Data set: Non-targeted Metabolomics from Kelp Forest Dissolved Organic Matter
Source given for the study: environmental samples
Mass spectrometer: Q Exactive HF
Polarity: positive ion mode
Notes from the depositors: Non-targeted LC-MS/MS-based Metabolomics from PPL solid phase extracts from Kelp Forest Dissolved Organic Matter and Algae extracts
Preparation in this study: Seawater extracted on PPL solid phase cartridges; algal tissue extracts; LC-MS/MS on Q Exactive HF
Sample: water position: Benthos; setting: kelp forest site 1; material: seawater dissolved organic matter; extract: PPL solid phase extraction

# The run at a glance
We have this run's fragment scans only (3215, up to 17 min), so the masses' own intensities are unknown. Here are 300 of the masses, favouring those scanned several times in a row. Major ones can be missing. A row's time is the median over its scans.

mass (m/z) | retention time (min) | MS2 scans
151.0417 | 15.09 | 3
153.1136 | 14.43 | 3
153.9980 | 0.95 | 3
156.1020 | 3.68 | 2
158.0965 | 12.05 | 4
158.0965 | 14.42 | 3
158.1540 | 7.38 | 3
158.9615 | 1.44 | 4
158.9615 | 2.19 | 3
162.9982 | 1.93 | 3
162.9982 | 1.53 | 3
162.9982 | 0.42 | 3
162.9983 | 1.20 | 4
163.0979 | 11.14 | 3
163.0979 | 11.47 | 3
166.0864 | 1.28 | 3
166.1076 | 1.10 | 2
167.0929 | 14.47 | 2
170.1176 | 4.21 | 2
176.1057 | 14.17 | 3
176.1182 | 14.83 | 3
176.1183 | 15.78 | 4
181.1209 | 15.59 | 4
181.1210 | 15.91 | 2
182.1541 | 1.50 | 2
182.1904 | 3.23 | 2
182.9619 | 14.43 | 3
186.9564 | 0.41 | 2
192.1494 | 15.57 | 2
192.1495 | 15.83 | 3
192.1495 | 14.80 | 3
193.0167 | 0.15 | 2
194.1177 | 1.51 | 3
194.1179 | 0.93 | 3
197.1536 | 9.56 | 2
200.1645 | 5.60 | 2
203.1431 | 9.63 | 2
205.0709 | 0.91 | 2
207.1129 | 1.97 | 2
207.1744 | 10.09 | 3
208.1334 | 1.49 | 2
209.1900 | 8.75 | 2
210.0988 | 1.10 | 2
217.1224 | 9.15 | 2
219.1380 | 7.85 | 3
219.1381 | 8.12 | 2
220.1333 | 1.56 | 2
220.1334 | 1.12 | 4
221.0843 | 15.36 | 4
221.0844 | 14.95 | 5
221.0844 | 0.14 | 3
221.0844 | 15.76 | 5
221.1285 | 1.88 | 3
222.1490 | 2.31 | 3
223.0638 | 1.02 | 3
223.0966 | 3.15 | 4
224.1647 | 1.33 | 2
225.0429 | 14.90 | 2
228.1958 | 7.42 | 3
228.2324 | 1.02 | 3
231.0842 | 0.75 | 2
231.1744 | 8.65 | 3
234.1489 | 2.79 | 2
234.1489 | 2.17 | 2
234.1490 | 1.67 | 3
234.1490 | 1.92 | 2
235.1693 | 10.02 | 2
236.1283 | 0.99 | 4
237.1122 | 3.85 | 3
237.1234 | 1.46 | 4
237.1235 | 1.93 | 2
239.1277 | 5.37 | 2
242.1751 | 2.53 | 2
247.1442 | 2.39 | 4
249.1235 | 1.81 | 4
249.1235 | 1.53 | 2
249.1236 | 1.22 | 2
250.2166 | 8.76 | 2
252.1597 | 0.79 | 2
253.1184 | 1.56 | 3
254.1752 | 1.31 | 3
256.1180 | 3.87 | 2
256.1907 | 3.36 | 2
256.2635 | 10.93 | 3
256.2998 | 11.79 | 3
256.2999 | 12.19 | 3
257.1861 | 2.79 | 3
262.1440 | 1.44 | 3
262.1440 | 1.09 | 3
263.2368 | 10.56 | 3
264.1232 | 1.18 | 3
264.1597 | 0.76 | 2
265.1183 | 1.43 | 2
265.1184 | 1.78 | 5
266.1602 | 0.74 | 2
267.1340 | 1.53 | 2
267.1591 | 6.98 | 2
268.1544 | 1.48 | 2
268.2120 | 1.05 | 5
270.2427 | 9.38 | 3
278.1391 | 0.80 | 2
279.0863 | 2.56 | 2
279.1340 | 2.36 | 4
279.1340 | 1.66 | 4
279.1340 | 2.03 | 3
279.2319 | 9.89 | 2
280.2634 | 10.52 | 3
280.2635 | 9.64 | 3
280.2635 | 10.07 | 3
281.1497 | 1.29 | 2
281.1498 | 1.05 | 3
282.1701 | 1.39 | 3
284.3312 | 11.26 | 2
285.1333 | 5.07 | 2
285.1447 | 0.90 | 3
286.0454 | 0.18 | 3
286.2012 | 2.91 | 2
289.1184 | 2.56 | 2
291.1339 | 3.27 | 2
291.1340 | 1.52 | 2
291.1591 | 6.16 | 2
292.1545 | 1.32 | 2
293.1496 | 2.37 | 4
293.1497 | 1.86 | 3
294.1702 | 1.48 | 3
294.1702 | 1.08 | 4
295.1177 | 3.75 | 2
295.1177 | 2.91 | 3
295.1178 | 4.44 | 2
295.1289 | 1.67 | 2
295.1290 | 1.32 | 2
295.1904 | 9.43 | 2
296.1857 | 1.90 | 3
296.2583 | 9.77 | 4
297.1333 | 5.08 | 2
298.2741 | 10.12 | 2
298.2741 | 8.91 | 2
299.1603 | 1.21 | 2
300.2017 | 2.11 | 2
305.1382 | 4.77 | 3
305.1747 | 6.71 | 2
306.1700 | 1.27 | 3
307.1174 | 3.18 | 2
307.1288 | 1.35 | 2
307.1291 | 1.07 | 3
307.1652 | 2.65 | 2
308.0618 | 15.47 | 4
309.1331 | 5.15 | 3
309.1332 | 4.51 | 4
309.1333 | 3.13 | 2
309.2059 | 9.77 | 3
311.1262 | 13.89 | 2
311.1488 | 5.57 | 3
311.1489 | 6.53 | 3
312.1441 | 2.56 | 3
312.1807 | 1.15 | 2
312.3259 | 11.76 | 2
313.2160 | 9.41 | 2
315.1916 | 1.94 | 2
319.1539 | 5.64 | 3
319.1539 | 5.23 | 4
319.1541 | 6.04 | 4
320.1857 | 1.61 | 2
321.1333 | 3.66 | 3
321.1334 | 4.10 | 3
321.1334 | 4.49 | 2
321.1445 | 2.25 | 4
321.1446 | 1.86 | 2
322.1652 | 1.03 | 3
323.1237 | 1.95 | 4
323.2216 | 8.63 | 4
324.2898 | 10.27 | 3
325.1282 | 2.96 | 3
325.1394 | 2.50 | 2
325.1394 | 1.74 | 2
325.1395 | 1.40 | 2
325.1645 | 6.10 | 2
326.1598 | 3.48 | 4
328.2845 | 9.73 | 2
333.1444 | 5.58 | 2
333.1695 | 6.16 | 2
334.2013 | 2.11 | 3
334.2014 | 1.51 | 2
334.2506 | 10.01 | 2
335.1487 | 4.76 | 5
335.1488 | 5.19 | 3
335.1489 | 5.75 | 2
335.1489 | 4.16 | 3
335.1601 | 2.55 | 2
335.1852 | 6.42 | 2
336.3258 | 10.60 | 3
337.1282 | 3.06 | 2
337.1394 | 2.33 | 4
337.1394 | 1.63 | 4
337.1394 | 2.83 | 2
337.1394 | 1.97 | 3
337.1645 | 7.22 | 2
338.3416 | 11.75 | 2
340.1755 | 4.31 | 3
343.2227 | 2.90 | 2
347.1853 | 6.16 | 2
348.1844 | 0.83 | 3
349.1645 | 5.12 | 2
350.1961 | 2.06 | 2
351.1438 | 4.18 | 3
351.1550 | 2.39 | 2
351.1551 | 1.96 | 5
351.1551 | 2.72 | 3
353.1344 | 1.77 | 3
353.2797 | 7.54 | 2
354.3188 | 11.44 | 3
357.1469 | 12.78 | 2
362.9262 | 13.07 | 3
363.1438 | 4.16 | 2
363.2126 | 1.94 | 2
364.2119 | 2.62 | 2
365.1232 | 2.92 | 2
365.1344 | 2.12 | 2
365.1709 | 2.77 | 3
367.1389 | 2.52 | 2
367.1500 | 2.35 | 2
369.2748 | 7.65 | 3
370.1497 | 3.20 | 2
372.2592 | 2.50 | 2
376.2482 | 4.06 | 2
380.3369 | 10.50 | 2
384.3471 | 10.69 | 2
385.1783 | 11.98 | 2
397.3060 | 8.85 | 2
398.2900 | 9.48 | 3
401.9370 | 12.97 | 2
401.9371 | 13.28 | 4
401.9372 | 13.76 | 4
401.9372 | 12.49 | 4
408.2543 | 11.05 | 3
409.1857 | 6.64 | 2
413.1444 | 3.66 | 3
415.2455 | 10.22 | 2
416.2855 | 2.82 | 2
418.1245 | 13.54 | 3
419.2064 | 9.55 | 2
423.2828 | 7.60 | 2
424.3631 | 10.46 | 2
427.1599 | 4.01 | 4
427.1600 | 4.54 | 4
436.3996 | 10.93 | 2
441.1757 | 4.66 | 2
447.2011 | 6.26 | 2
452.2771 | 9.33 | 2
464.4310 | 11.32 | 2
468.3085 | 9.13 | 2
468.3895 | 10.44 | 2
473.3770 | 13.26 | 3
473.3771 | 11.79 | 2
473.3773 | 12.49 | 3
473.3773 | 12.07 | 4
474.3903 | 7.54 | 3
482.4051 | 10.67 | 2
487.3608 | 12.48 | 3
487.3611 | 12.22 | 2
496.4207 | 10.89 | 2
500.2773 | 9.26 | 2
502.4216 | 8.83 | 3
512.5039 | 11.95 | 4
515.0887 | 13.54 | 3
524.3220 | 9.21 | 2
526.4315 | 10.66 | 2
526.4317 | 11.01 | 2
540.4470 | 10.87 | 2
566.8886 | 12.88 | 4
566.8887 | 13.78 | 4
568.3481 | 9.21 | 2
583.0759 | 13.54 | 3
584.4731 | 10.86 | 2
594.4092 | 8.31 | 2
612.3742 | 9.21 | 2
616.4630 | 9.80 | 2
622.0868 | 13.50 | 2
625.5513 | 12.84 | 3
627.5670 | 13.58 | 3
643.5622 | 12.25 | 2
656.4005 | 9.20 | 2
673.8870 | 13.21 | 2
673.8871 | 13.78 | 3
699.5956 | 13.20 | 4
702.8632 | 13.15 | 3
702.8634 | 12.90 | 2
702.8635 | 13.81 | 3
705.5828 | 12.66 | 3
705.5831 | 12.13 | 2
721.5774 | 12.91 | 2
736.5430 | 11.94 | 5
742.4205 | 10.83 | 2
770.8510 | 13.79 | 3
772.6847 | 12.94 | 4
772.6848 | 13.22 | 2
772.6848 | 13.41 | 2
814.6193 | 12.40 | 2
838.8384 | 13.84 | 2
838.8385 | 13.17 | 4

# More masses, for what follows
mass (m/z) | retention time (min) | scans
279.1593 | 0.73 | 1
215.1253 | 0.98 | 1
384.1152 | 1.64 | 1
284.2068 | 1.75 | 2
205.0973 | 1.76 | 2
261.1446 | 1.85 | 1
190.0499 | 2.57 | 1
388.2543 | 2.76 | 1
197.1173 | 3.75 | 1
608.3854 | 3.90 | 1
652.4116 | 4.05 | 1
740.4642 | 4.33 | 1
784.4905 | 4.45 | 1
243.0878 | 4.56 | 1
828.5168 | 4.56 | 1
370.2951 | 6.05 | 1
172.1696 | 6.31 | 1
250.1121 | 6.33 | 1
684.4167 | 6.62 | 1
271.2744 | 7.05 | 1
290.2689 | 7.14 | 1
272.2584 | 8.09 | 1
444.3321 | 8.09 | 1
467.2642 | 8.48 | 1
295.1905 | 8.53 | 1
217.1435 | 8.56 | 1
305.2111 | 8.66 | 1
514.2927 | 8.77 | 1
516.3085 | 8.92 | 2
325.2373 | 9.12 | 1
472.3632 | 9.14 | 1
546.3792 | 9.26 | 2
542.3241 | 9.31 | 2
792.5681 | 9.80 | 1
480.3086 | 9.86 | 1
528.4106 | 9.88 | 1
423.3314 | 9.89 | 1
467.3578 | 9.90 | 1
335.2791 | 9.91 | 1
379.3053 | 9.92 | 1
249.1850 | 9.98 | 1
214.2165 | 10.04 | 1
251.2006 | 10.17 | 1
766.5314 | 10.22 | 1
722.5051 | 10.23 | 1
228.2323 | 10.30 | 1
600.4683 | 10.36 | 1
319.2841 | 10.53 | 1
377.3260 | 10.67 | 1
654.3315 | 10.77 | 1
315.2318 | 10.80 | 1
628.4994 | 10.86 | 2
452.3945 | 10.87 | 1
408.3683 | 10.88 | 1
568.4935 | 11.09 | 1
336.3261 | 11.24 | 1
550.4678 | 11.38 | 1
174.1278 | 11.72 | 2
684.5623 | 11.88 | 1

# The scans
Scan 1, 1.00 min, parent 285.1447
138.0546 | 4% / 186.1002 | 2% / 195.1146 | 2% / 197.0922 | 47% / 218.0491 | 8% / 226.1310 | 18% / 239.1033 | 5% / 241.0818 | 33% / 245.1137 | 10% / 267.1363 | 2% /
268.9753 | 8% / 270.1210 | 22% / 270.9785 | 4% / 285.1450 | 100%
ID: Assigned product ions: 241.0818 C10H13N2O5+, 197.0922 C9H13N2O3+. [M+H]+ of Palythene (C13H20N2O5); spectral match. CC=CNC1=C(OC)C(=NCC(=O)O)CC(O)(CO)C1 The spectrum does not separate it from CCC=NC1=C(OC)C(=NCC(=O)O)CC(O)(CO)C1.

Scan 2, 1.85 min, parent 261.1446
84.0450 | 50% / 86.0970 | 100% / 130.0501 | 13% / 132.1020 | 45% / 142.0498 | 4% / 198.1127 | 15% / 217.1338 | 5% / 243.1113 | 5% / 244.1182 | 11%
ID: Fragments: 198.1127 C10H16NO3+, 132.1020 C6H14NO2+, 86.0970 C5H12N+, 84.0450 C4H6NO+. gamma-Glutamylleucine, C11H20N2O5, [M+H]+, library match (level 2). SMILES C(=O)(CCC(N)C(=O)O)NC(CC(C)C)C(=O)O No standard was run, so an isomer is possible.

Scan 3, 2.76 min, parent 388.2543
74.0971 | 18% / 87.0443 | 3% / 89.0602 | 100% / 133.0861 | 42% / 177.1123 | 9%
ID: Fragment formulas: 177.1123 C8H17O4+, 133.0861 C6H13O3+, 89.0602 C4H9O2+. [M+NH4]+ of C16H34O9, probably Octaethylene glycol, OCCOCCOCCOCCOCCOCCOCCOCCO. Estimated probability 0.90. Likely class: Organooxygen compounds.
Possible structures for C16H34O9 [M+NH4]+ (probability): Octaethylene glycol, OCCOCCOCCOCCOCCOCCOCCOCCO 0.90 | something else 0.10

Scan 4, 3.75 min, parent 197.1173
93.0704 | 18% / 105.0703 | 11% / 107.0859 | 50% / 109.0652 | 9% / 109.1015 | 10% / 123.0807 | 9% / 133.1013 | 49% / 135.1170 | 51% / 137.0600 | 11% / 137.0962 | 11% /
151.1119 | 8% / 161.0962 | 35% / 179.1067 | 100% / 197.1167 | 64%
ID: The precursor loses H2O (water) to 179.1067. Level 2: Loliolide | C11H16O3 | [M+H]+ | CC1(C)CC(O)CC2(C)OC(=O)C=C12

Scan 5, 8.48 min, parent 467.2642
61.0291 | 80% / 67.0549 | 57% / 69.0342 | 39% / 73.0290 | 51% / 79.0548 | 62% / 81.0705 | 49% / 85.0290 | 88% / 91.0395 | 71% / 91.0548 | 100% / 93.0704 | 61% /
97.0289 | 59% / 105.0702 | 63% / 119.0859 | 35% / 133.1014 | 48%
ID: Fragment formulas: 105.0702 C8H9+, 91.0548 C7H7+, 91.0395 C3H7O3+, 85.0290 C4H5O2+, 79.0548 C6H7+, 61.0291 C2H5O2+. Likely the lipid MGMG 16:4 (C25H40O9, [M+H-H2O]+). Estimated probability 0.77.

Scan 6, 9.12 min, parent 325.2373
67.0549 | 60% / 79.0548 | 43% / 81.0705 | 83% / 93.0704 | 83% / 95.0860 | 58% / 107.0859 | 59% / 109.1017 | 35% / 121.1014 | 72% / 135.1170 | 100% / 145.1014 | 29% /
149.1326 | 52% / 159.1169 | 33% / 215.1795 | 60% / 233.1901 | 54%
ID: Likely the lipid MG 16:3 (C19H32O4, [M+H]+). Estimated probability 0.87.

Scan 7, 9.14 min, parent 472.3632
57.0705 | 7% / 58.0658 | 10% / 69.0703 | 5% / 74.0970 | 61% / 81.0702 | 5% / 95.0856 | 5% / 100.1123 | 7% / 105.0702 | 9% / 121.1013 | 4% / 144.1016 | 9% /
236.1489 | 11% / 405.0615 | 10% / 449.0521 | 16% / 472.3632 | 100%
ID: Level 3: LDGTS 16:1 | C26H49NO6 | [M+H]+.

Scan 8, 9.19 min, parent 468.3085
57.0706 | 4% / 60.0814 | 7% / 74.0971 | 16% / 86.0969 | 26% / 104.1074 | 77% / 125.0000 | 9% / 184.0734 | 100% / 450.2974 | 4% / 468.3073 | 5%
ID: Fragment formulas: 184.0734 C5H15NO4P+, 125.0000 C2H6O4P+, 104.1074 C5H14NO+, 86.0969 C5H12N+, 74.0971 C4H12N+, 60.0814 C3H10N+. lysophosphatidylcholine; LPC 14:0; C22H46NO7P; [M+H]+. The spectrum gives chain length, not branching or attachment site.

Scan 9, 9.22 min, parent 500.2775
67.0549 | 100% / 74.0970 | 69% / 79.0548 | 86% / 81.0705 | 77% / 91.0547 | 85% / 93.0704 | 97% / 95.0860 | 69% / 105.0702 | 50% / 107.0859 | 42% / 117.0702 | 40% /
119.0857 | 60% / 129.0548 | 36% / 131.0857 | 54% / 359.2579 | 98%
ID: Fragments: 93.0704 C7H9+, 67.0549 C5H7+. LPE 20:5, C25H42NO7P, [M+H]+; lysophosphatidylethanolamine by its class-specific fragments.

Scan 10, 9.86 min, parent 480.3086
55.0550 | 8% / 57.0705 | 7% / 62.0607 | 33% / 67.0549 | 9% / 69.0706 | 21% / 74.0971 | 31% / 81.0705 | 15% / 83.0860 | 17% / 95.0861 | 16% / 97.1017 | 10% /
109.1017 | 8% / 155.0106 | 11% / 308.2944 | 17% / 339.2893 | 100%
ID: Fragments: 74.0971 C4H12N+, 69.0706 C5H9+, 62.0607 C2H8NO+. Fragments are those of a lysophosphatidylethanolamine. Mass fits LPE 18:1, C23H46NO7P, as [M+H]+.

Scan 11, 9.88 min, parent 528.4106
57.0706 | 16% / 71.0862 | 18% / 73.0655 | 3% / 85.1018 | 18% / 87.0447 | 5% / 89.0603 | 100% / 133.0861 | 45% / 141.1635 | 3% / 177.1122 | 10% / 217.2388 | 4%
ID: Fragment formulas: 133.0861 C6H13O3+, 89.0603 C4H9O2+, 85.1018 C6H13+, 71.0862 C5H11+. Likely CCCCCCCCCCOCCOCCOCCOCCOCCOCCOCCOCCO or a close isomer (C26H54O9, [M+NH4]+). Estimated probability 0.71.

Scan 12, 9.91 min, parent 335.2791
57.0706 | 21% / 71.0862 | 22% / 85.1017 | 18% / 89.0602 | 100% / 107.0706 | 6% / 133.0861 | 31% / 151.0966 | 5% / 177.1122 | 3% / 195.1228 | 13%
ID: Fragment formulas: 85.1017 C6H13+, 71.0862 C5H11+, 57.0706 C4H9+. Tentatively 2-[2-[2-(2-decoxyethoxy)ethoxy]ethoxy]ethanol, CCCCCCCCCCOCCOCCOCCOCCO or a related isomer (C18H38O5, [M+H]+). Estimated probability 0.70.

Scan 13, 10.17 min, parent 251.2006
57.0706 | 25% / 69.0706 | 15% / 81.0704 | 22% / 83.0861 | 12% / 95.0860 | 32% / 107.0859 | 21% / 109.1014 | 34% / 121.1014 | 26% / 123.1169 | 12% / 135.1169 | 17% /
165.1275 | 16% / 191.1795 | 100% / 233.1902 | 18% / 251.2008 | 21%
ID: Fragment formulas: 191.1795 C14H23+, 121.1014 C9H13+, 109.1014 C8H13+, 95.0860 C7H11+, 81.0704 C6H9+, 57.0706 C4H9+. [M+H]+, C16H26O2, O1C(=O)CC2C1(C)CCC1C(C)(C)CCCC12C, Sclareolide [level 2] Stereochemistry is not determined.

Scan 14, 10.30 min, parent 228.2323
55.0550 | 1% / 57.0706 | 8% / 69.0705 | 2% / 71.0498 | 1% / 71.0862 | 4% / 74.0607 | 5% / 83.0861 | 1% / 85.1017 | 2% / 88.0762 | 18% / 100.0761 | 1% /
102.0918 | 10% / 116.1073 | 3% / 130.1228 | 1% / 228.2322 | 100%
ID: Fragment formulas: 102.0918 C5H12NO+, 88.0762 C4H10NO+. [M+H]+ of C14H29NO: Tetradecanamide, CCCCCCCCCCCCCC(N)=O, or an isomer much like it. Estimated probability 0.93.

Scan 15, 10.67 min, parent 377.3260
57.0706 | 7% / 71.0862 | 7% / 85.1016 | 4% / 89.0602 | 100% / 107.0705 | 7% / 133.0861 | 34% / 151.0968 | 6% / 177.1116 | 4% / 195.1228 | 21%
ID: Assigned ions: 195.1228 C8H19O5+, 107.0705 C4H11O3+, 71.0862 C5H11+, 57.0706 C4H9+. Tentatively 2-[2-[2-(2-tridecoxyethoxy)ethoxy]ethoxy]ethanol, CCCCCCCCCCCCCOCCOCCOCCOCCO or a related isomer (C21H44O5, [M+H]+). Estimated probability 0.58. Likely class: Organooxygen compounds.

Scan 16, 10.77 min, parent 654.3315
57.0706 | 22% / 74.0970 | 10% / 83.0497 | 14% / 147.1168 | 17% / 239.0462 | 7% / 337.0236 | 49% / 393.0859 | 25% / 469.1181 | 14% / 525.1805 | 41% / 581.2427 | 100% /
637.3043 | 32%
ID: Assigned ions: 581.2427 C29H43O8P2+, 525.1805 C25H35O8P2+, 469.1181 C21H27O8P2+, 147.1168 C11H15+, 83.0497 C5H7O+, 57.0706 C4H9+. Tentatively CC(C)(C)c1ccc(OP2(=O)OCC3(CO2)COP(=O)(Oc2ccc(C(C)(C)C)cc2C(C)(C)C)OC3)c(C(C)(C)C)c1 (C33H50O8P2, [M+NH4]+). Estimated probability 0.65.
Possible structures for C33H50O8P2 [M+NH4]+ (probability): CC(C)(C)c1ccc(OP2(=O)OCC3(CO2)COP(=O)(Oc2ccc(C(C)(C)C)cc2C(C)(C)C)OC3)c(C(C)(C)C)c1 0.65 | something else 0.35

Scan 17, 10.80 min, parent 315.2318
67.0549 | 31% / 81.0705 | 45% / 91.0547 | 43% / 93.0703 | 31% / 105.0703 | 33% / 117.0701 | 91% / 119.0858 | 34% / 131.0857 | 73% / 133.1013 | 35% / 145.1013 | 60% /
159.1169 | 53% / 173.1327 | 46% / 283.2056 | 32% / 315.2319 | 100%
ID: Mass differences fit CH4O to 283.2056. Assigned ions: 145.1013 C11H13+, 131.0857 C10H11+, 117.0701 C9H9+. A weak lead: FA 20:5;O methyl ester, C21H32O3, [M+H-H2O]+. Estimated probability 0.84.

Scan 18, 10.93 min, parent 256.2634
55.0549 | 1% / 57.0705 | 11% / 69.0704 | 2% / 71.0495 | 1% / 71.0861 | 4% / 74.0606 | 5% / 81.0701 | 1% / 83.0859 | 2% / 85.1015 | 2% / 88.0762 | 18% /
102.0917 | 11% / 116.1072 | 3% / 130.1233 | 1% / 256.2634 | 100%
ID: Assigned product ions: 102.0917 C5H12NO+, 88.0762 C4H10NO+, 74.0606 C3H8NO+, 57.0705 C4H9+. [M+H]+, C16H33NO, CCCCCCCCCCCCCCCC(N)=O, Palmitamide [level 2] Shorthand FA 16:0 amide. The spectrum does not place double bonds or branches.

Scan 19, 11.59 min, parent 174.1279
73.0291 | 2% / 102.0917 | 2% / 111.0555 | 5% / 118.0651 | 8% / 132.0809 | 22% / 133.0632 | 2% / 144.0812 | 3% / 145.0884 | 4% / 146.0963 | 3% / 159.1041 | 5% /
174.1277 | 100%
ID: Mass differences fit C2H4 to 146.0963, C3H6 to 132.0809, C4H8 to 118.0651. Peaks explained: 146.0963 C10H12N+, 144.0812 C10H10N+, 132.0809 C9H10N+, 118.0651 C8H8N+. [M+H]+ of C12H15N, probably 2,2,4-Trimethyl-1,2-dihydroquinoline, CC1=CC(C)(C)Nc2ccccc21. Estimated probability 0.83.
Possible structures for C12H15N [M+H]+ (probability): 2,2,4-Trimethyl-1,2-dihydroquinoline, CC1=CC(C)(C)Nc2ccccc21 0.83 | something else 0.17

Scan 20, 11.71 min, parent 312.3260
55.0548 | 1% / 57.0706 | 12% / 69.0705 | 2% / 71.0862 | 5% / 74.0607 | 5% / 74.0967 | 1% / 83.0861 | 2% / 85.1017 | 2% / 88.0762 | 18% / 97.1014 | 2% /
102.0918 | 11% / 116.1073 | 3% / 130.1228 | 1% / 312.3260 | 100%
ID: Fragment formulas: 102.0918 C5H12NO+, 88.0762 C4H10NO+, 57.0706 C4H9+. Tentatively Icosanamide, CCCCCCCCCCCCCCCCCCCC(N)=O or a related isomer (C20H41NO, [M+H]+). Estimated probability 0.53.
Possible structures for C20H41NO [M+H]+ (probability): Icosanamide, CCCCCCCCCCCCCCCCCCCC(N)=O 0.35 | something else 0.65

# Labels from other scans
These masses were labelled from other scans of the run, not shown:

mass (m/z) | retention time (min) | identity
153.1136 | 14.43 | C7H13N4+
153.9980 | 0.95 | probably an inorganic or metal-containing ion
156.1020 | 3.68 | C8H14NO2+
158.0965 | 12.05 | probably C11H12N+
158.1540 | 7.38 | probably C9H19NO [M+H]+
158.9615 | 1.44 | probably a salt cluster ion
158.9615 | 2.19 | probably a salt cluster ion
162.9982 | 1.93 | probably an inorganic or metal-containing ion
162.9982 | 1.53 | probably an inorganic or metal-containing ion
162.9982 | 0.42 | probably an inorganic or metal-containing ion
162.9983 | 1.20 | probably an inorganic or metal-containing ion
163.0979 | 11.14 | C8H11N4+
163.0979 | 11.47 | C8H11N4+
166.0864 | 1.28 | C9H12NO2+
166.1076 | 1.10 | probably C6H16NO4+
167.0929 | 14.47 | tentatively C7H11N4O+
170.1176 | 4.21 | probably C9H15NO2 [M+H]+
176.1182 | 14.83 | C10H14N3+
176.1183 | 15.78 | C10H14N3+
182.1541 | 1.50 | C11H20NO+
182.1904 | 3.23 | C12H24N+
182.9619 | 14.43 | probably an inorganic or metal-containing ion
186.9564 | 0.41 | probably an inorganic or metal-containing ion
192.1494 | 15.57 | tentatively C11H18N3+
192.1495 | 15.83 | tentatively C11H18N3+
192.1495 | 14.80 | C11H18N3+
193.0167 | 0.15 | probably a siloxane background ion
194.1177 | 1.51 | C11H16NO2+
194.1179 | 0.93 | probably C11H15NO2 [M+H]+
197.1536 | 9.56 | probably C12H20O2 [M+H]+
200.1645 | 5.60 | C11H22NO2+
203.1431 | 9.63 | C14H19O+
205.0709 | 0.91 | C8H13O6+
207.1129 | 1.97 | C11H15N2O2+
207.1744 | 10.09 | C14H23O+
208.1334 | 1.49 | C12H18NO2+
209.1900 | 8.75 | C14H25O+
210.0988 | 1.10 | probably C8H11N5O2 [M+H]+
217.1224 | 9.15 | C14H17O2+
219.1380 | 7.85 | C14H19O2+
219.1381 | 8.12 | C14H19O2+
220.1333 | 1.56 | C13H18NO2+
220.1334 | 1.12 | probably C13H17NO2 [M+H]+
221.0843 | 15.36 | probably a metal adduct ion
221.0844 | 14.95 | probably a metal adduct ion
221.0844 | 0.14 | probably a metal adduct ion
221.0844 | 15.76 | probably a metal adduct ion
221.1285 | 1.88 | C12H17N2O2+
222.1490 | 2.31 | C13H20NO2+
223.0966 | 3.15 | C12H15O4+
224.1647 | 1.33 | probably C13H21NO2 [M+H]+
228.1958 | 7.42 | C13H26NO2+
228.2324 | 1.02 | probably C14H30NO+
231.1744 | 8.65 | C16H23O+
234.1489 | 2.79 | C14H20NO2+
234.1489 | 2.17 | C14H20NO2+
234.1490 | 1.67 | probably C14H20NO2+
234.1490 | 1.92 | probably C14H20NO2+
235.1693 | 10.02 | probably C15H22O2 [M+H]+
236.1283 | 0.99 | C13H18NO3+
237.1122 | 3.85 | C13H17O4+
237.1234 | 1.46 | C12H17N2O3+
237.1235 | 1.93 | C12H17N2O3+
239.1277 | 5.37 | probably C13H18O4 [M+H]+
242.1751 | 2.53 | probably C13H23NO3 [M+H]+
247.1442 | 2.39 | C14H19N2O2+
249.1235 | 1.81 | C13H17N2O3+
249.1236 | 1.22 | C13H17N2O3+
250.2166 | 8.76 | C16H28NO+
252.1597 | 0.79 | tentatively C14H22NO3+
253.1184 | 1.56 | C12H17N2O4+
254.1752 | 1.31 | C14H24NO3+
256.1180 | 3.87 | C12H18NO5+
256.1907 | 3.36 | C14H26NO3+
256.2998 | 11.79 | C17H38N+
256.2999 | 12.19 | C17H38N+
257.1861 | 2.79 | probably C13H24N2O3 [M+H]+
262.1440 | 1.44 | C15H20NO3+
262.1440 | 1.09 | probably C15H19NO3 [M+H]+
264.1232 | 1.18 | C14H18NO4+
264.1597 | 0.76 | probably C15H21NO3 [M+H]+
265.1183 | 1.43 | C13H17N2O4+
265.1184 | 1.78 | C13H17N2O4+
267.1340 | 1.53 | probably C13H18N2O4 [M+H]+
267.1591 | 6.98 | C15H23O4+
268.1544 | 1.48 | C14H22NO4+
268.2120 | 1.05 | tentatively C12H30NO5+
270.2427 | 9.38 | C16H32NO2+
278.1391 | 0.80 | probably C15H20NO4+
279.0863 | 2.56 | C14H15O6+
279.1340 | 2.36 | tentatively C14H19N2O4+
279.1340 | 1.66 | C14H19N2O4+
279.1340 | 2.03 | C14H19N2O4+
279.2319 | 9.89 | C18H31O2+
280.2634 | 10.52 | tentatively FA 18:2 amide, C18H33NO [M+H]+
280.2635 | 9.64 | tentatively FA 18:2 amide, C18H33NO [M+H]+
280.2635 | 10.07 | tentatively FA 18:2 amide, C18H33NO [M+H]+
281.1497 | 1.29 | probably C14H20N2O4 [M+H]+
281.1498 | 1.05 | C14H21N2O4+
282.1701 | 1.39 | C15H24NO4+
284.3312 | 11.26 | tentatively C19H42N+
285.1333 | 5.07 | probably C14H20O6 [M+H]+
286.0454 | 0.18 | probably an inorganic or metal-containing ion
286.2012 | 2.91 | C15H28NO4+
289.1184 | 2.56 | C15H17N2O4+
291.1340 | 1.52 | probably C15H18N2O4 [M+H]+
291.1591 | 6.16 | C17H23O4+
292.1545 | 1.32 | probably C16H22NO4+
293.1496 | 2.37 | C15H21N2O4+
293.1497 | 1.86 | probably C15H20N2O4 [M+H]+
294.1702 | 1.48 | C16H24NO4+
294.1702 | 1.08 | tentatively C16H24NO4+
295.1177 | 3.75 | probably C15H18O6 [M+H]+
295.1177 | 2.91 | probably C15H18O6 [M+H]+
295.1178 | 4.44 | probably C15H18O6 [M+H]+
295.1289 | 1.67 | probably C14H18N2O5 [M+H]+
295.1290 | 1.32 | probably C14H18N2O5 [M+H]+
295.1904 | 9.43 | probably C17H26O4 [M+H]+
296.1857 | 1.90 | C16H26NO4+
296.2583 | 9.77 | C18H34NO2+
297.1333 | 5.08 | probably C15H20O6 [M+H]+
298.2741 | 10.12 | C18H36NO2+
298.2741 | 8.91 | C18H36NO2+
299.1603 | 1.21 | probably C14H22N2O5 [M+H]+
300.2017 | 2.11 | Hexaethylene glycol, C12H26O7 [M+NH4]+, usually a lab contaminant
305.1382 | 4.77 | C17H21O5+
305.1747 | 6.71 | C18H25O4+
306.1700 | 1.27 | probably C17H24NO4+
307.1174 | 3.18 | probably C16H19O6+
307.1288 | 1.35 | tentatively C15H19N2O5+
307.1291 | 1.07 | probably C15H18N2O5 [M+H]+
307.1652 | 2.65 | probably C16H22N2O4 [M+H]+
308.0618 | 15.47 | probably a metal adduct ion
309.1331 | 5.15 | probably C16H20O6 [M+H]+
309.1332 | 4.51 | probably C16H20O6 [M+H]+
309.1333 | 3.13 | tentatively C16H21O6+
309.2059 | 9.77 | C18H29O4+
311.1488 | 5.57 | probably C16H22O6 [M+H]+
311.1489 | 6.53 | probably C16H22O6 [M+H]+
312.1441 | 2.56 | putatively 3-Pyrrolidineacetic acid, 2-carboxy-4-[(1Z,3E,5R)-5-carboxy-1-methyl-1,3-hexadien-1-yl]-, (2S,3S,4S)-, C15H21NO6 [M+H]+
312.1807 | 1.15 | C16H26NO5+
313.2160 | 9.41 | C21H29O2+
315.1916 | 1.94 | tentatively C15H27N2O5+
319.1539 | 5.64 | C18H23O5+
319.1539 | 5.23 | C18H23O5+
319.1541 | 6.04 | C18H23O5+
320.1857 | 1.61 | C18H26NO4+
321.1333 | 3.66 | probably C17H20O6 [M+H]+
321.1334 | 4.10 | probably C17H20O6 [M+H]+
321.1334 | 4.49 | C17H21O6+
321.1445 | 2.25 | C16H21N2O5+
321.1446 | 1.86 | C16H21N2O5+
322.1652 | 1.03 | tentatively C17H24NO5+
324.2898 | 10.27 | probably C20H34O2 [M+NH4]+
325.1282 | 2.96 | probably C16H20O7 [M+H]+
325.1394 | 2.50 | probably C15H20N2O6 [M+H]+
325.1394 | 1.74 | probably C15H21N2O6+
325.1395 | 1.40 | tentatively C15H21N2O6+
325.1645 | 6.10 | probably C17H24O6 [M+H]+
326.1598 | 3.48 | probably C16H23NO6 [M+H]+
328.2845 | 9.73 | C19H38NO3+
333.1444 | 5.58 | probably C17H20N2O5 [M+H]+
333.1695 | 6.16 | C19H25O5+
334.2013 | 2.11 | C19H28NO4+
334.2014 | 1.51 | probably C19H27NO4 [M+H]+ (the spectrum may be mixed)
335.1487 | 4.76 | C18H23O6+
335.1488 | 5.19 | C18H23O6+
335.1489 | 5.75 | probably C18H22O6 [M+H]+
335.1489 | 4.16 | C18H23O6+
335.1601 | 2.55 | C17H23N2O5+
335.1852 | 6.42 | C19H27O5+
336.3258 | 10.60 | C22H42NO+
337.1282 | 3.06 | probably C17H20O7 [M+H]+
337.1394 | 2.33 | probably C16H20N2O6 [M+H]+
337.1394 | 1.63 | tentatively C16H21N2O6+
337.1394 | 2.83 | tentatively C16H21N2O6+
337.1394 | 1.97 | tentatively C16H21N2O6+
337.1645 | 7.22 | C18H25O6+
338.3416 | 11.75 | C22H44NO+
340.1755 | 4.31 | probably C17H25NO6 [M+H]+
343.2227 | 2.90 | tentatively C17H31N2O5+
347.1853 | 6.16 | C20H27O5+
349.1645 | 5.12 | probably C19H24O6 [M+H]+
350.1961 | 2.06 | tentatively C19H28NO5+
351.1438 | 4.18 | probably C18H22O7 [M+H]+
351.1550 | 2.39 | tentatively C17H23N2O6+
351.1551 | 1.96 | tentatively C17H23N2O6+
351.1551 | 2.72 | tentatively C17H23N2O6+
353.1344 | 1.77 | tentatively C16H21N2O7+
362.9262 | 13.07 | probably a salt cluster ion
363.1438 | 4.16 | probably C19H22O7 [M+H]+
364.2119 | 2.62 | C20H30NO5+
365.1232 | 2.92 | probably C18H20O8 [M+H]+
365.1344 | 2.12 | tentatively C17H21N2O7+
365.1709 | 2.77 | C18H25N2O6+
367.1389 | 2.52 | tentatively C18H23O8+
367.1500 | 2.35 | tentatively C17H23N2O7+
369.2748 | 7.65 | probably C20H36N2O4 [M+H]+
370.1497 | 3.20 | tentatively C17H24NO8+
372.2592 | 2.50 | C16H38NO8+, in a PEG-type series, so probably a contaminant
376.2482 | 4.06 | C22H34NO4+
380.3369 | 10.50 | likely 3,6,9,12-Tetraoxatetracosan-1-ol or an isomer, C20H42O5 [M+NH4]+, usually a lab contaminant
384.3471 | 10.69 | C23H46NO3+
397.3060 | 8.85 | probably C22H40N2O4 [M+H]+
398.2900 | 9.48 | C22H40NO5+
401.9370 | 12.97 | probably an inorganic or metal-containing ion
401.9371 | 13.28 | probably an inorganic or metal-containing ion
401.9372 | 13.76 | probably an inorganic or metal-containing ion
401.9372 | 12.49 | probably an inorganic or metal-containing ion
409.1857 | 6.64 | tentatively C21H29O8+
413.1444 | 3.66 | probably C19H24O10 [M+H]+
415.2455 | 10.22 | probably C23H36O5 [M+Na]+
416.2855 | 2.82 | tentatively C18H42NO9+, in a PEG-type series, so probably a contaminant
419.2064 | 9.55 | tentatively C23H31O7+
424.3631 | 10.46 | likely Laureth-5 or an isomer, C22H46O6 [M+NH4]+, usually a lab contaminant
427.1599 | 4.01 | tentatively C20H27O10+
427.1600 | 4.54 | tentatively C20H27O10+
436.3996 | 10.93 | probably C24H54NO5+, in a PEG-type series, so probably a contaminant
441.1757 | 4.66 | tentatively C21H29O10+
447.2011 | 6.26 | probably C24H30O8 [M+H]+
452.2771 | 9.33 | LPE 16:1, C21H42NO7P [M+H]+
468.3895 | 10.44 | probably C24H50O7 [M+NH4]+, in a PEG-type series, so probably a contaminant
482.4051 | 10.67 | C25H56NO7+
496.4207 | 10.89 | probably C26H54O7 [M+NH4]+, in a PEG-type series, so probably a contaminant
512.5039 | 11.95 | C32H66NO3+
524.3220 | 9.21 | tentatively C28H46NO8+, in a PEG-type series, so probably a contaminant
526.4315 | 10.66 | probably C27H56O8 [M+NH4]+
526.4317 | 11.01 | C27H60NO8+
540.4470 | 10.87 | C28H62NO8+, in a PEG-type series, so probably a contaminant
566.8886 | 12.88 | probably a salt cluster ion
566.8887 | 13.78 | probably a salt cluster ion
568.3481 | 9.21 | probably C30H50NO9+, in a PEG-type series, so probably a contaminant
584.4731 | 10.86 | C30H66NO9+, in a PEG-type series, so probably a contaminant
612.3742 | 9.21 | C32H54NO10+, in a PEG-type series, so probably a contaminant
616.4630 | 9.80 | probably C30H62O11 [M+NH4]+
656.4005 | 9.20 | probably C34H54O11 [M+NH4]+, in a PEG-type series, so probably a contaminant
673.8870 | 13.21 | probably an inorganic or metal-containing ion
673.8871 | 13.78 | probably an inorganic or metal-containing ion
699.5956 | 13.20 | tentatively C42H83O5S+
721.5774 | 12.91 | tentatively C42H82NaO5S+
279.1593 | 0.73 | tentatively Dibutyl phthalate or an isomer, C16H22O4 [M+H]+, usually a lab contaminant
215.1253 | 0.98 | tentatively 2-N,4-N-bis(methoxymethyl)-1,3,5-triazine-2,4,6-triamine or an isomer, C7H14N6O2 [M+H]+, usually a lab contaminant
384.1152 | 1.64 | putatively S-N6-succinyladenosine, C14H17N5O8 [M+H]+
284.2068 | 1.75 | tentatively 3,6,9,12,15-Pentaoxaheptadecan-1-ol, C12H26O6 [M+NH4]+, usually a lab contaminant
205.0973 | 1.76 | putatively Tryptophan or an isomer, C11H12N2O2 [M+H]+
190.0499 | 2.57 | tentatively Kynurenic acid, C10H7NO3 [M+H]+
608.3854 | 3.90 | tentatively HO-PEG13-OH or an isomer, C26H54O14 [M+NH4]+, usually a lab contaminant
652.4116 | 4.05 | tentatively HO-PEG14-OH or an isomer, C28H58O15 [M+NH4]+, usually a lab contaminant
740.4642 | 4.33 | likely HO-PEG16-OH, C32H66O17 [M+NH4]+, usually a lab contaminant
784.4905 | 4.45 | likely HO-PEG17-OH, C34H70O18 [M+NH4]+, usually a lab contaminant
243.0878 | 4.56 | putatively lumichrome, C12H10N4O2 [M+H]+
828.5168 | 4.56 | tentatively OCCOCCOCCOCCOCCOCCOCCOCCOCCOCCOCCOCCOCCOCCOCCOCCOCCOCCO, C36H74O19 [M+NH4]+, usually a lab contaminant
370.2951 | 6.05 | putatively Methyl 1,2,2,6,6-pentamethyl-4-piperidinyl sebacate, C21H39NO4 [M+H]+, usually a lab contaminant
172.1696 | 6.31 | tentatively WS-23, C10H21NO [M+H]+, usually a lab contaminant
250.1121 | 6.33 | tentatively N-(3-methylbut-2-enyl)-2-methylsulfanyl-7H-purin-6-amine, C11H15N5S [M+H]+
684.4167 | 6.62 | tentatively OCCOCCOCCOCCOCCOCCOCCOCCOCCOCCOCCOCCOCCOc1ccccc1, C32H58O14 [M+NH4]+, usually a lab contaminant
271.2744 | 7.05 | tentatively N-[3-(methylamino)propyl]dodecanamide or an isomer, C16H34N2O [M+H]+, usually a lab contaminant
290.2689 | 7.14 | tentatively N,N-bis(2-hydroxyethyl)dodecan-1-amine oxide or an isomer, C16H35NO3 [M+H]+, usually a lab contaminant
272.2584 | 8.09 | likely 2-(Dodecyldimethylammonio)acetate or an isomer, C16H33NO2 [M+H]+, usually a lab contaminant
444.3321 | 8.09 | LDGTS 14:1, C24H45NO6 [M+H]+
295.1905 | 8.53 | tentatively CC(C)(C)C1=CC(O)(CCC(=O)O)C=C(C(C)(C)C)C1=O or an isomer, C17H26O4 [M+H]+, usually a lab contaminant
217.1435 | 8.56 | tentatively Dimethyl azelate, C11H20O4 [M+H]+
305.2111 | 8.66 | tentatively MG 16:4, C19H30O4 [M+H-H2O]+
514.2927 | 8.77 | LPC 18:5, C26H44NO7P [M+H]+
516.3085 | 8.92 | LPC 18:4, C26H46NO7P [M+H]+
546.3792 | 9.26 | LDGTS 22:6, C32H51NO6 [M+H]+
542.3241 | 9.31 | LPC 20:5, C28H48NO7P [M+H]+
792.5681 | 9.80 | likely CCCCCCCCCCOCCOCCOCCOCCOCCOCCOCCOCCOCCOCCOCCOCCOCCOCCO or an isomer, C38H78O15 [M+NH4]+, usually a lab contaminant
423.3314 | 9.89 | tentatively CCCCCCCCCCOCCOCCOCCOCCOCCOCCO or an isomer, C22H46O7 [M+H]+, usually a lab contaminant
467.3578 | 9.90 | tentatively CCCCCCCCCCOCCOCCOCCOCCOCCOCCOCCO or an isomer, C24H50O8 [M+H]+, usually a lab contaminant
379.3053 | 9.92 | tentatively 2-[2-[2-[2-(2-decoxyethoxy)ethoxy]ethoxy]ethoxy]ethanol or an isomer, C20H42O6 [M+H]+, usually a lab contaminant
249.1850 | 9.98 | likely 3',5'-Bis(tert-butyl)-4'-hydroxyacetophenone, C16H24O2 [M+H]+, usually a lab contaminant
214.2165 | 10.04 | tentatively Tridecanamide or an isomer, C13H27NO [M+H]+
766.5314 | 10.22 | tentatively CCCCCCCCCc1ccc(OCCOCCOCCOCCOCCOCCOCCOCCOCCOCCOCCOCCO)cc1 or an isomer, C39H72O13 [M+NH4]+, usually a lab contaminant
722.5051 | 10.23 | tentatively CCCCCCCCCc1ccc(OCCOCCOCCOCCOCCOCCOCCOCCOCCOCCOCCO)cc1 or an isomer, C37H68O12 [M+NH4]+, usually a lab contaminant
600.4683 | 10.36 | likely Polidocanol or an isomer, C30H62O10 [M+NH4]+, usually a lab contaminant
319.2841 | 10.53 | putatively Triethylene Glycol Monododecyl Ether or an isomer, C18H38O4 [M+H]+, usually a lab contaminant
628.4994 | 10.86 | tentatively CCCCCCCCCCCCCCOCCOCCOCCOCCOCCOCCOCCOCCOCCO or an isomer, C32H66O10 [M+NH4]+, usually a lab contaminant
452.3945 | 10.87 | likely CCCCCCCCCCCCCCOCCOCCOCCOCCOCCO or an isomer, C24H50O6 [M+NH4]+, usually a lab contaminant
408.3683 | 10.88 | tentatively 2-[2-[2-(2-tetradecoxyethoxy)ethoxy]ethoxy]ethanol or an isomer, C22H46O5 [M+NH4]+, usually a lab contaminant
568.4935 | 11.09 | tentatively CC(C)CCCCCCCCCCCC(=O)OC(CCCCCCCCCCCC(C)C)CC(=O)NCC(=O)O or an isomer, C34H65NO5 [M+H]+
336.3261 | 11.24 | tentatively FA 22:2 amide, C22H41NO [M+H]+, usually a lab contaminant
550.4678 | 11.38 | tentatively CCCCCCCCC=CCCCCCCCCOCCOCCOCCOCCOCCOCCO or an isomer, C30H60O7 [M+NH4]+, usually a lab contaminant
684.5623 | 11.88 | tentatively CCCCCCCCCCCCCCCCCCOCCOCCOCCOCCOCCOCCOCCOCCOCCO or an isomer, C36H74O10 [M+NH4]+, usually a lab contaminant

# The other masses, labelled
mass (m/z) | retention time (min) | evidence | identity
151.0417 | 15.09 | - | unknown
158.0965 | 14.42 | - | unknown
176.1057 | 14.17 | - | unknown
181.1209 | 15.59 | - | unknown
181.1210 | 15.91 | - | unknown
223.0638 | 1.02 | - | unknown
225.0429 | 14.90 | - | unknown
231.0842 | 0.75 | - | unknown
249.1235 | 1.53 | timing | probably [M+H-H2O]+ of the molecule that gives 267.1340 (C13H18N2O4)
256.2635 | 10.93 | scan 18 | putatively Palmitamide or an isomer, C16H33NO [M+H]+, usually a lab contaminant
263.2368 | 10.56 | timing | probably [M+H-NH3]+ of the molecule that gives 280.2634 (tentatively FA 18:2 amide)
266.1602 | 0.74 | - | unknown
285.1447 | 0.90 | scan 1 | putatively Palythene or an isomer, C13H20N2O5 [M+H]+
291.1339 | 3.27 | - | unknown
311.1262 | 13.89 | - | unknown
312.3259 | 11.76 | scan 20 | tentatively Icosanamide or an isomer, C20H41NO [M+H]+
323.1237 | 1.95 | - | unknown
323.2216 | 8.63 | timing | probably [M+H]+ of the molecule that gives 305.2111 (tentatively MG 16:4)
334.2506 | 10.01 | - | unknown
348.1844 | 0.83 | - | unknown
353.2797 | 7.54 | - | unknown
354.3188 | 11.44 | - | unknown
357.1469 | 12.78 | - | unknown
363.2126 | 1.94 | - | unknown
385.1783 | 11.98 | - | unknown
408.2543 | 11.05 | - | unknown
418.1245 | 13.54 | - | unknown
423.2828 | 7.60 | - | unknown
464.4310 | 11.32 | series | probably an ethoxylated polymer, in a series 44.026 Da apart in neutral mass
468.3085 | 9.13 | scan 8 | LPC 14:0, C22H46NO7P [M+H]+
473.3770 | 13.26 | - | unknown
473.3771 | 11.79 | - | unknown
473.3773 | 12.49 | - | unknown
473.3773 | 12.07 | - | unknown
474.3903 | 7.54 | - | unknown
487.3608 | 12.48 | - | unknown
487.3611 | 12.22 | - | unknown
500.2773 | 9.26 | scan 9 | LPE 20:5, C25H42NO7P [M+H]+
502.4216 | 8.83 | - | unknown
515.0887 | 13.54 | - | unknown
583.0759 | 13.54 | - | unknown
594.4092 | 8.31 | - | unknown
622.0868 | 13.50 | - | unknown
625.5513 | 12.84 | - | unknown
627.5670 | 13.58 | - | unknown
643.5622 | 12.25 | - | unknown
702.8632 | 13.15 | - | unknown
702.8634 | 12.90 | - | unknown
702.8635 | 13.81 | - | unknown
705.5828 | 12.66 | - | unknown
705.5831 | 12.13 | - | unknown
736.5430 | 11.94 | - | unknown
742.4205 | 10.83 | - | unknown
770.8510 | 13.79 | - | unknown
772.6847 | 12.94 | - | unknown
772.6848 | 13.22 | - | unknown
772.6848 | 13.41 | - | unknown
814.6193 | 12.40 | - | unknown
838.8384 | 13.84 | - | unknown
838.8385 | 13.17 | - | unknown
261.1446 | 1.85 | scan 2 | putatively gamma-Glutamylleucine or an isomer, C11H20N2O5 [M+H]+
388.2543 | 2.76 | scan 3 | likely Octaethylene glycol, C16H34O9 [M+NH4]+, usually a lab contaminant
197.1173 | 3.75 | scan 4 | putatively Loliolide, C11H16O3 [M+H]+
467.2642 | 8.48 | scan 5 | likely MGMG 16:4, C25H40O9 [M+H-H2O]+
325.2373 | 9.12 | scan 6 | likely MG 16:3, C19H32O4 [M+H]+
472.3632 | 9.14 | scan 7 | LDGTS 16:1, C26H49NO6 [M+H]+
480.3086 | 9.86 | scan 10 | LPE 18:1, C23H46NO7P [M+H]+
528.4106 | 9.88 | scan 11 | likely CCCCCCCCCCOCCOCCOCCOCCOCCOCCOCCOCCO or an isomer, C26H54O9 [M+NH4]+, usually a lab contaminant
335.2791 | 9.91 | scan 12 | tentatively 2-[2-[2-(2-decoxyethoxy)ethoxy]ethoxy]ethanol or an isomer, C18H38O5 [M+H]+, usually a lab contaminant
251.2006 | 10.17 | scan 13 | putatively Sclareolide, C16H26O2 [M+H]+
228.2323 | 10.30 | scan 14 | Tetradecanamide or an isomer, C14H29NO [M+H]+, usually a lab contaminant
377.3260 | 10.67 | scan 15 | tentatively 2-[2-[2-(2-tridecoxyethoxy)ethoxy]ethoxy]ethanol or an isomer, C21H44O5 [M+H]+, usually a lab contaminant
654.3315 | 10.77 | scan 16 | tentatively CC(C)(C)c1ccc(OP2(=O)OCC3(CO2)COP(=O)(Oc2ccc(C(C)(C)C)cc2C(C)(C)C)OC3)c(C(C)(C)C)c1, C33H50O8P2 [M+NH4]+, usually a lab contaminant
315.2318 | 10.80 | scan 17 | tentatively FA 20:5;O methyl ester, C21H32O3 [M+H-H2O]+
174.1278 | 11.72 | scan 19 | likely 2,2,4-Trimethyl-1,2-dihydroquinoline, C12H15N [M+H]+, usually a lab contaminant

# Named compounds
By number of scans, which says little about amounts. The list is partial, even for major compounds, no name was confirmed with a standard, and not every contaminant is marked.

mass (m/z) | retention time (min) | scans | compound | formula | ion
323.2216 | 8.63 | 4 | tentatively MG 16:4 | C19H30O4 | probably [M+H]+
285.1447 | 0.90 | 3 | putatively Palythene or an isomer | C13H20N2O5 | [M+H]+
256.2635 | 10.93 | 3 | putatively Palmitamide or an isomer, usually a lab contaminant | C16H33NO | [M+H]+
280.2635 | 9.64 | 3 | tentatively FA 18:2 amide | C18H33NO | [M+H]+
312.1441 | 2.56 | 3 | putatively 3-Pyrrolidineacetic acid, 2-carboxy-4-[(1Z,3E,5R)-5-carboxy-1-methyl-1,3-hexadien-1-yl]-, (2S,3S,4S)- | C15H21NO6 | [M+H]+
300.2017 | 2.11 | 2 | Hexaethylene glycol, usually a lab contaminant | C12H26O7 | [M+NH4]+
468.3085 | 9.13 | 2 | LPC 14:0 | C22H46NO7P | [M+H]+
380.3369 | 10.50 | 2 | likely 3,6,9,12-Tetraoxatetracosan-1-ol or an isomer, usually a lab contaminant | C20H42O5 | [M+NH4]+
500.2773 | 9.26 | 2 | LPE 20:5 | C25H42NO7P | [M+H]+
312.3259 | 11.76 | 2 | tentatively Icosanamide or an isomer | C20H41NO | [M+H]+
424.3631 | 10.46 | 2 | likely Laureth-5 or an isomer, usually a lab contaminant | C22H46O6 | [M+NH4]+
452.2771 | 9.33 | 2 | LPE 16:1 | C21H42NO7P | [M+H]+
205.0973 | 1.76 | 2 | putatively Tryptophan or an isomer | C11H12N2O2 | [M+H]+
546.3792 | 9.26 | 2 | LDGTS 22:6 | C32H51NO6 | [M+H]+
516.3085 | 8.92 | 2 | LPC 18:4 | C26H46NO7P | [M+H]+
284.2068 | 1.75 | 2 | tentatively 3,6,9,12,15-Pentaoxaheptadecan-1-ol, usually a lab contaminant | C12H26O6 | [M+NH4]+
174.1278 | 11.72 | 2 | likely 2,2,4-Trimethyl-1,2-dihydroquinoline, usually a lab contaminant | C12H15N | [M+H]+
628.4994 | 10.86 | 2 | tentatively CCCCCCCCCCCCCCOCCOCCOCCOCCOCCOCCOCCOCCOCCO or an isomer, usually a lab contaminant | C32H66O10 | [M+NH4]+
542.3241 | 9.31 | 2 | LPC 20:5 | C28H48NO7P | [M+H]+
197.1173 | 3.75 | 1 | putatively Loliolide | C11H16O3 | [M+H]+
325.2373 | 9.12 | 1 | likely MG 16:3 | C19H32O4 | [M+H]+
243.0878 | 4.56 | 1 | putatively lumichrome | C12H10N4O2 | [M+H]+
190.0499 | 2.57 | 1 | tentatively Kynurenic acid | C10H7NO3 | [M+H]+
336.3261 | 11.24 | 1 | tentatively FA 22:2 amide, usually a lab contaminant | C22H41NO | [M+H]+
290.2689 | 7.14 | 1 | tentatively N,N-bis(2-hydroxyethyl)dodecan-1-amine oxide or an isomer, usually a lab contaminant | C16H35NO3 | [M+H]+
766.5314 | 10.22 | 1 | tentatively CCCCCCCCCc1ccc(OCCOCCOCCOCCOCCOCCOCCOCCOCCOCCOCCOCCO)cc1 or an isomer, usually a lab contaminant | C39H72O13 | [M+NH4]+
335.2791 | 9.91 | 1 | tentatively 2-[2-[2-(2-decoxyethoxy)ethoxy]ethoxy]ethanol or an isomer, usually a lab contaminant | C18H38O5 | [M+H]+
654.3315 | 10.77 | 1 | tentatively CC(C)(C)c1ccc(OP2(=O)OCC3(CO2)COP(=O)(Oc2ccc(C(C)(C)C)cc2C(C)(C)C)OC3)c(C(C)(C)C)c1, usually a lab contaminant | C33H50O8P2 | [M+NH4]+
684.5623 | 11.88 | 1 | tentatively CCCCCCCCCCCCCCCCCCOCCOCCOCCOCCOCCOCCOCCOCCOCCO or an isomer, usually a lab contaminant | C36H74O10 | [M+NH4]+
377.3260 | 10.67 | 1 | tentatively 2-[2-[2-(2-tridecoxyethoxy)ethoxy]ethoxy]ethanol or an isomer, usually a lab contaminant | C21H44O5 | [M+H]+
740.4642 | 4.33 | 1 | likely HO-PEG16-OH, usually a lab contaminant | C32H66O17 | [M+NH4]+
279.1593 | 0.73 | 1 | tentatively Dibutyl phthalate or an isomer, usually a lab contaminant | C16H22O4 | [M+H]+
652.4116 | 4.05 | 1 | tentatively HO-PEG14-OH or an isomer, usually a lab contaminant | C28H58O15 | [M+NH4]+
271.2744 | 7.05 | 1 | tentatively N-[3-(methylamino)propyl]dodecanamide or an isomer, usually a lab contaminant | C16H34N2O | [M+H]+
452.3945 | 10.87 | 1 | likely CCCCCCCCCCCCCCOCCOCCOCCOCCOCCO or an isomer, usually a lab contaminant | C24H50O6 | [M+NH4]+
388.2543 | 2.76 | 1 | likely Octaethylene glycol, usually a lab contaminant | C16H34O9 | [M+NH4]+
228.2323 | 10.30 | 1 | Tetradecanamide or an isomer, usually a lab contaminant | C14H29NO | [M+H]+
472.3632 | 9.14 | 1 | LDGTS 16:1 | C26H49NO6 | [M+H]+
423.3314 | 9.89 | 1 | tentatively CCCCCCCCCCOCCOCCOCCOCCOCCOCCO or an isomer, usually a lab contaminant | C22H46O7 | [M+H]+
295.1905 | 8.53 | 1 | tentatively CC(C)(C)C1=CC(O)(CCC(=O)O)C=C(C(C)(C)C)C1=O or an isomer, usually a lab contaminant | C17H26O4 | [M+H]+
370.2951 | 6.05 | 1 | putatively Methyl 1,2,2,6,6-pentamethyl-4-piperidinyl sebacate, usually a lab contaminant | C21H39NO4 | [M+H]+
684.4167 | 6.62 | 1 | tentatively OCCOCCOCCOCCOCCOCCOCCOCCOCCOCCOCCOCCOCCOc1ccccc1, usually a lab contaminant | C32H58O14 | [M+NH4]+
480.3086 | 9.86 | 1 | LPE 18:1 | C23H46NO7P | [M+H]+
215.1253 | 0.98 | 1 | tentatively 2-N,4-N-bis(methoxymethyl)-1,3,5-triazine-2,4,6-triamine or an isomer, usually a lab contaminant | C7H14N6O2 | [M+H]+
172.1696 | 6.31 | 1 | tentatively WS-23, usually a lab contaminant | C10H21NO | [M+H]+
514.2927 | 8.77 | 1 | LPC 18:5 | C26H44NO7P | [M+H]+
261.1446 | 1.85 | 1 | putatively gamma-Glutamylleucine or an isomer | C11H20N2O5 | [M+H]+
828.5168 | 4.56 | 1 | tentatively OCCOCCOCCOCCOCCOCCOCCOCCOCCOCCOCCOCCOCCOCCOCCOCCOCCOCCO, usually a lab contaminant | C36H74O19 | [M+NH4]+
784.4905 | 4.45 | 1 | likely HO-PEG17-OH, usually a lab contaminant | C34H70O18 | [M+NH4]+
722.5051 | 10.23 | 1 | tentatively CCCCCCCCCc1ccc(OCCOCCOCCOCCOCCOCCOCCOCCOCCOCCOCCO)cc1 or an isomer, usually a lab contaminant | C37H68O12 | [M+NH4]+
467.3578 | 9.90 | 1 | tentatively CCCCCCCCCCOCCOCCOCCOCCOCCOCCOCCO or an isomer, usually a lab contaminant | C24H50O8 | [M+H]+
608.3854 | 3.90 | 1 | tentatively HO-PEG13-OH or an isomer, usually a lab contaminant | C26H54O14 | [M+NH4]+
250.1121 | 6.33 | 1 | tentatively N-(3-methylbut-2-enyl)-2-methylsulfanyl-7H-purin-6-amine | C11H15N5S | [M+H]+
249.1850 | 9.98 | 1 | likely 3',5'-Bis(tert-butyl)-4'-hydroxyacetophenone, usually a lab contaminant | C16H24O2 | [M+H]+
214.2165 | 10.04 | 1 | tentatively Tridecanamide or an isomer | C13H27NO | [M+H]+
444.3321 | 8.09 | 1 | LDGTS 14:1 | C24H45NO6 | [M+H]+
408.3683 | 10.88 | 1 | tentatively 2-[2-[2-(2-tetradecoxyethoxy)ethoxy]ethoxy]ethanol or an isomer, usually a lab contaminant | C22H46O5 | [M+NH4]+
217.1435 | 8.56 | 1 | tentatively Dimethyl azelate | C11H20O4 | [M+H]+
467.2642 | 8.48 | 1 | likely MGMG 16:4 | C25H40O9 | [M+H-H2O]+
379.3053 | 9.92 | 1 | tentatively 2-[2-[2-[2-(2-decoxyethoxy)ethoxy]ethoxy]ethoxy]ethanol or an isomer, usually a lab contaminant | C20H42O6 | [M+H]+
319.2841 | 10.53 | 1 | putatively Triethylene Glycol Monododecyl Ether or an isomer, usually a lab contaminant | C18H38O4 | [M+H]+
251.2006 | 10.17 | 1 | putatively Sclareolide | C16H26O2 | [M+H]+
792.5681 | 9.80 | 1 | likely CCCCCCCCCCOCCOCCOCCOCCOCCOCCOCCOCCOCCOCCOCCOCCOCCOCCO or an isomer, usually a lab contaminant | C38H78O15 | [M+NH4]+
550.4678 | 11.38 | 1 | tentatively CCCCCCCCC=CCCCCCCCCOCCOCCOCCOCCOCCOCCO or an isomer, usually a lab contaminant | C30H60O7 | [M+NH4]+
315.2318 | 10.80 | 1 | tentatively FA 20:5;O methyl ester | C21H32O3 | [M+H-H2O]+
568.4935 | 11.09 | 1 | tentatively CC(C)CCCCCCCCCCCC(=O)OC(CCCCCCCCCCCC(C)C)CC(=O)NCC(=O)O or an isomer | C34H65NO5 | [M+H]+
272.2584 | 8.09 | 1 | likely 2-(Dodecyldimethylammonio)acetate or an isomer, usually a lab contaminant | C16H33NO2 | [M+H]+
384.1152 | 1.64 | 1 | putatively S-N6-succinyladenosine | C14H17N5O8 | [M+H]+
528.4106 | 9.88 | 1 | likely CCCCCCCCCCOCCOCCOCCOCCOCCOCCOCCOCCO or an isomer, usually a lab contaminant | C26H54O9 | [M+NH4]+
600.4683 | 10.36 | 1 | likely Polidocanol or an isomer, usually a lab contaminant | C30H62O10 | [M+NH4]+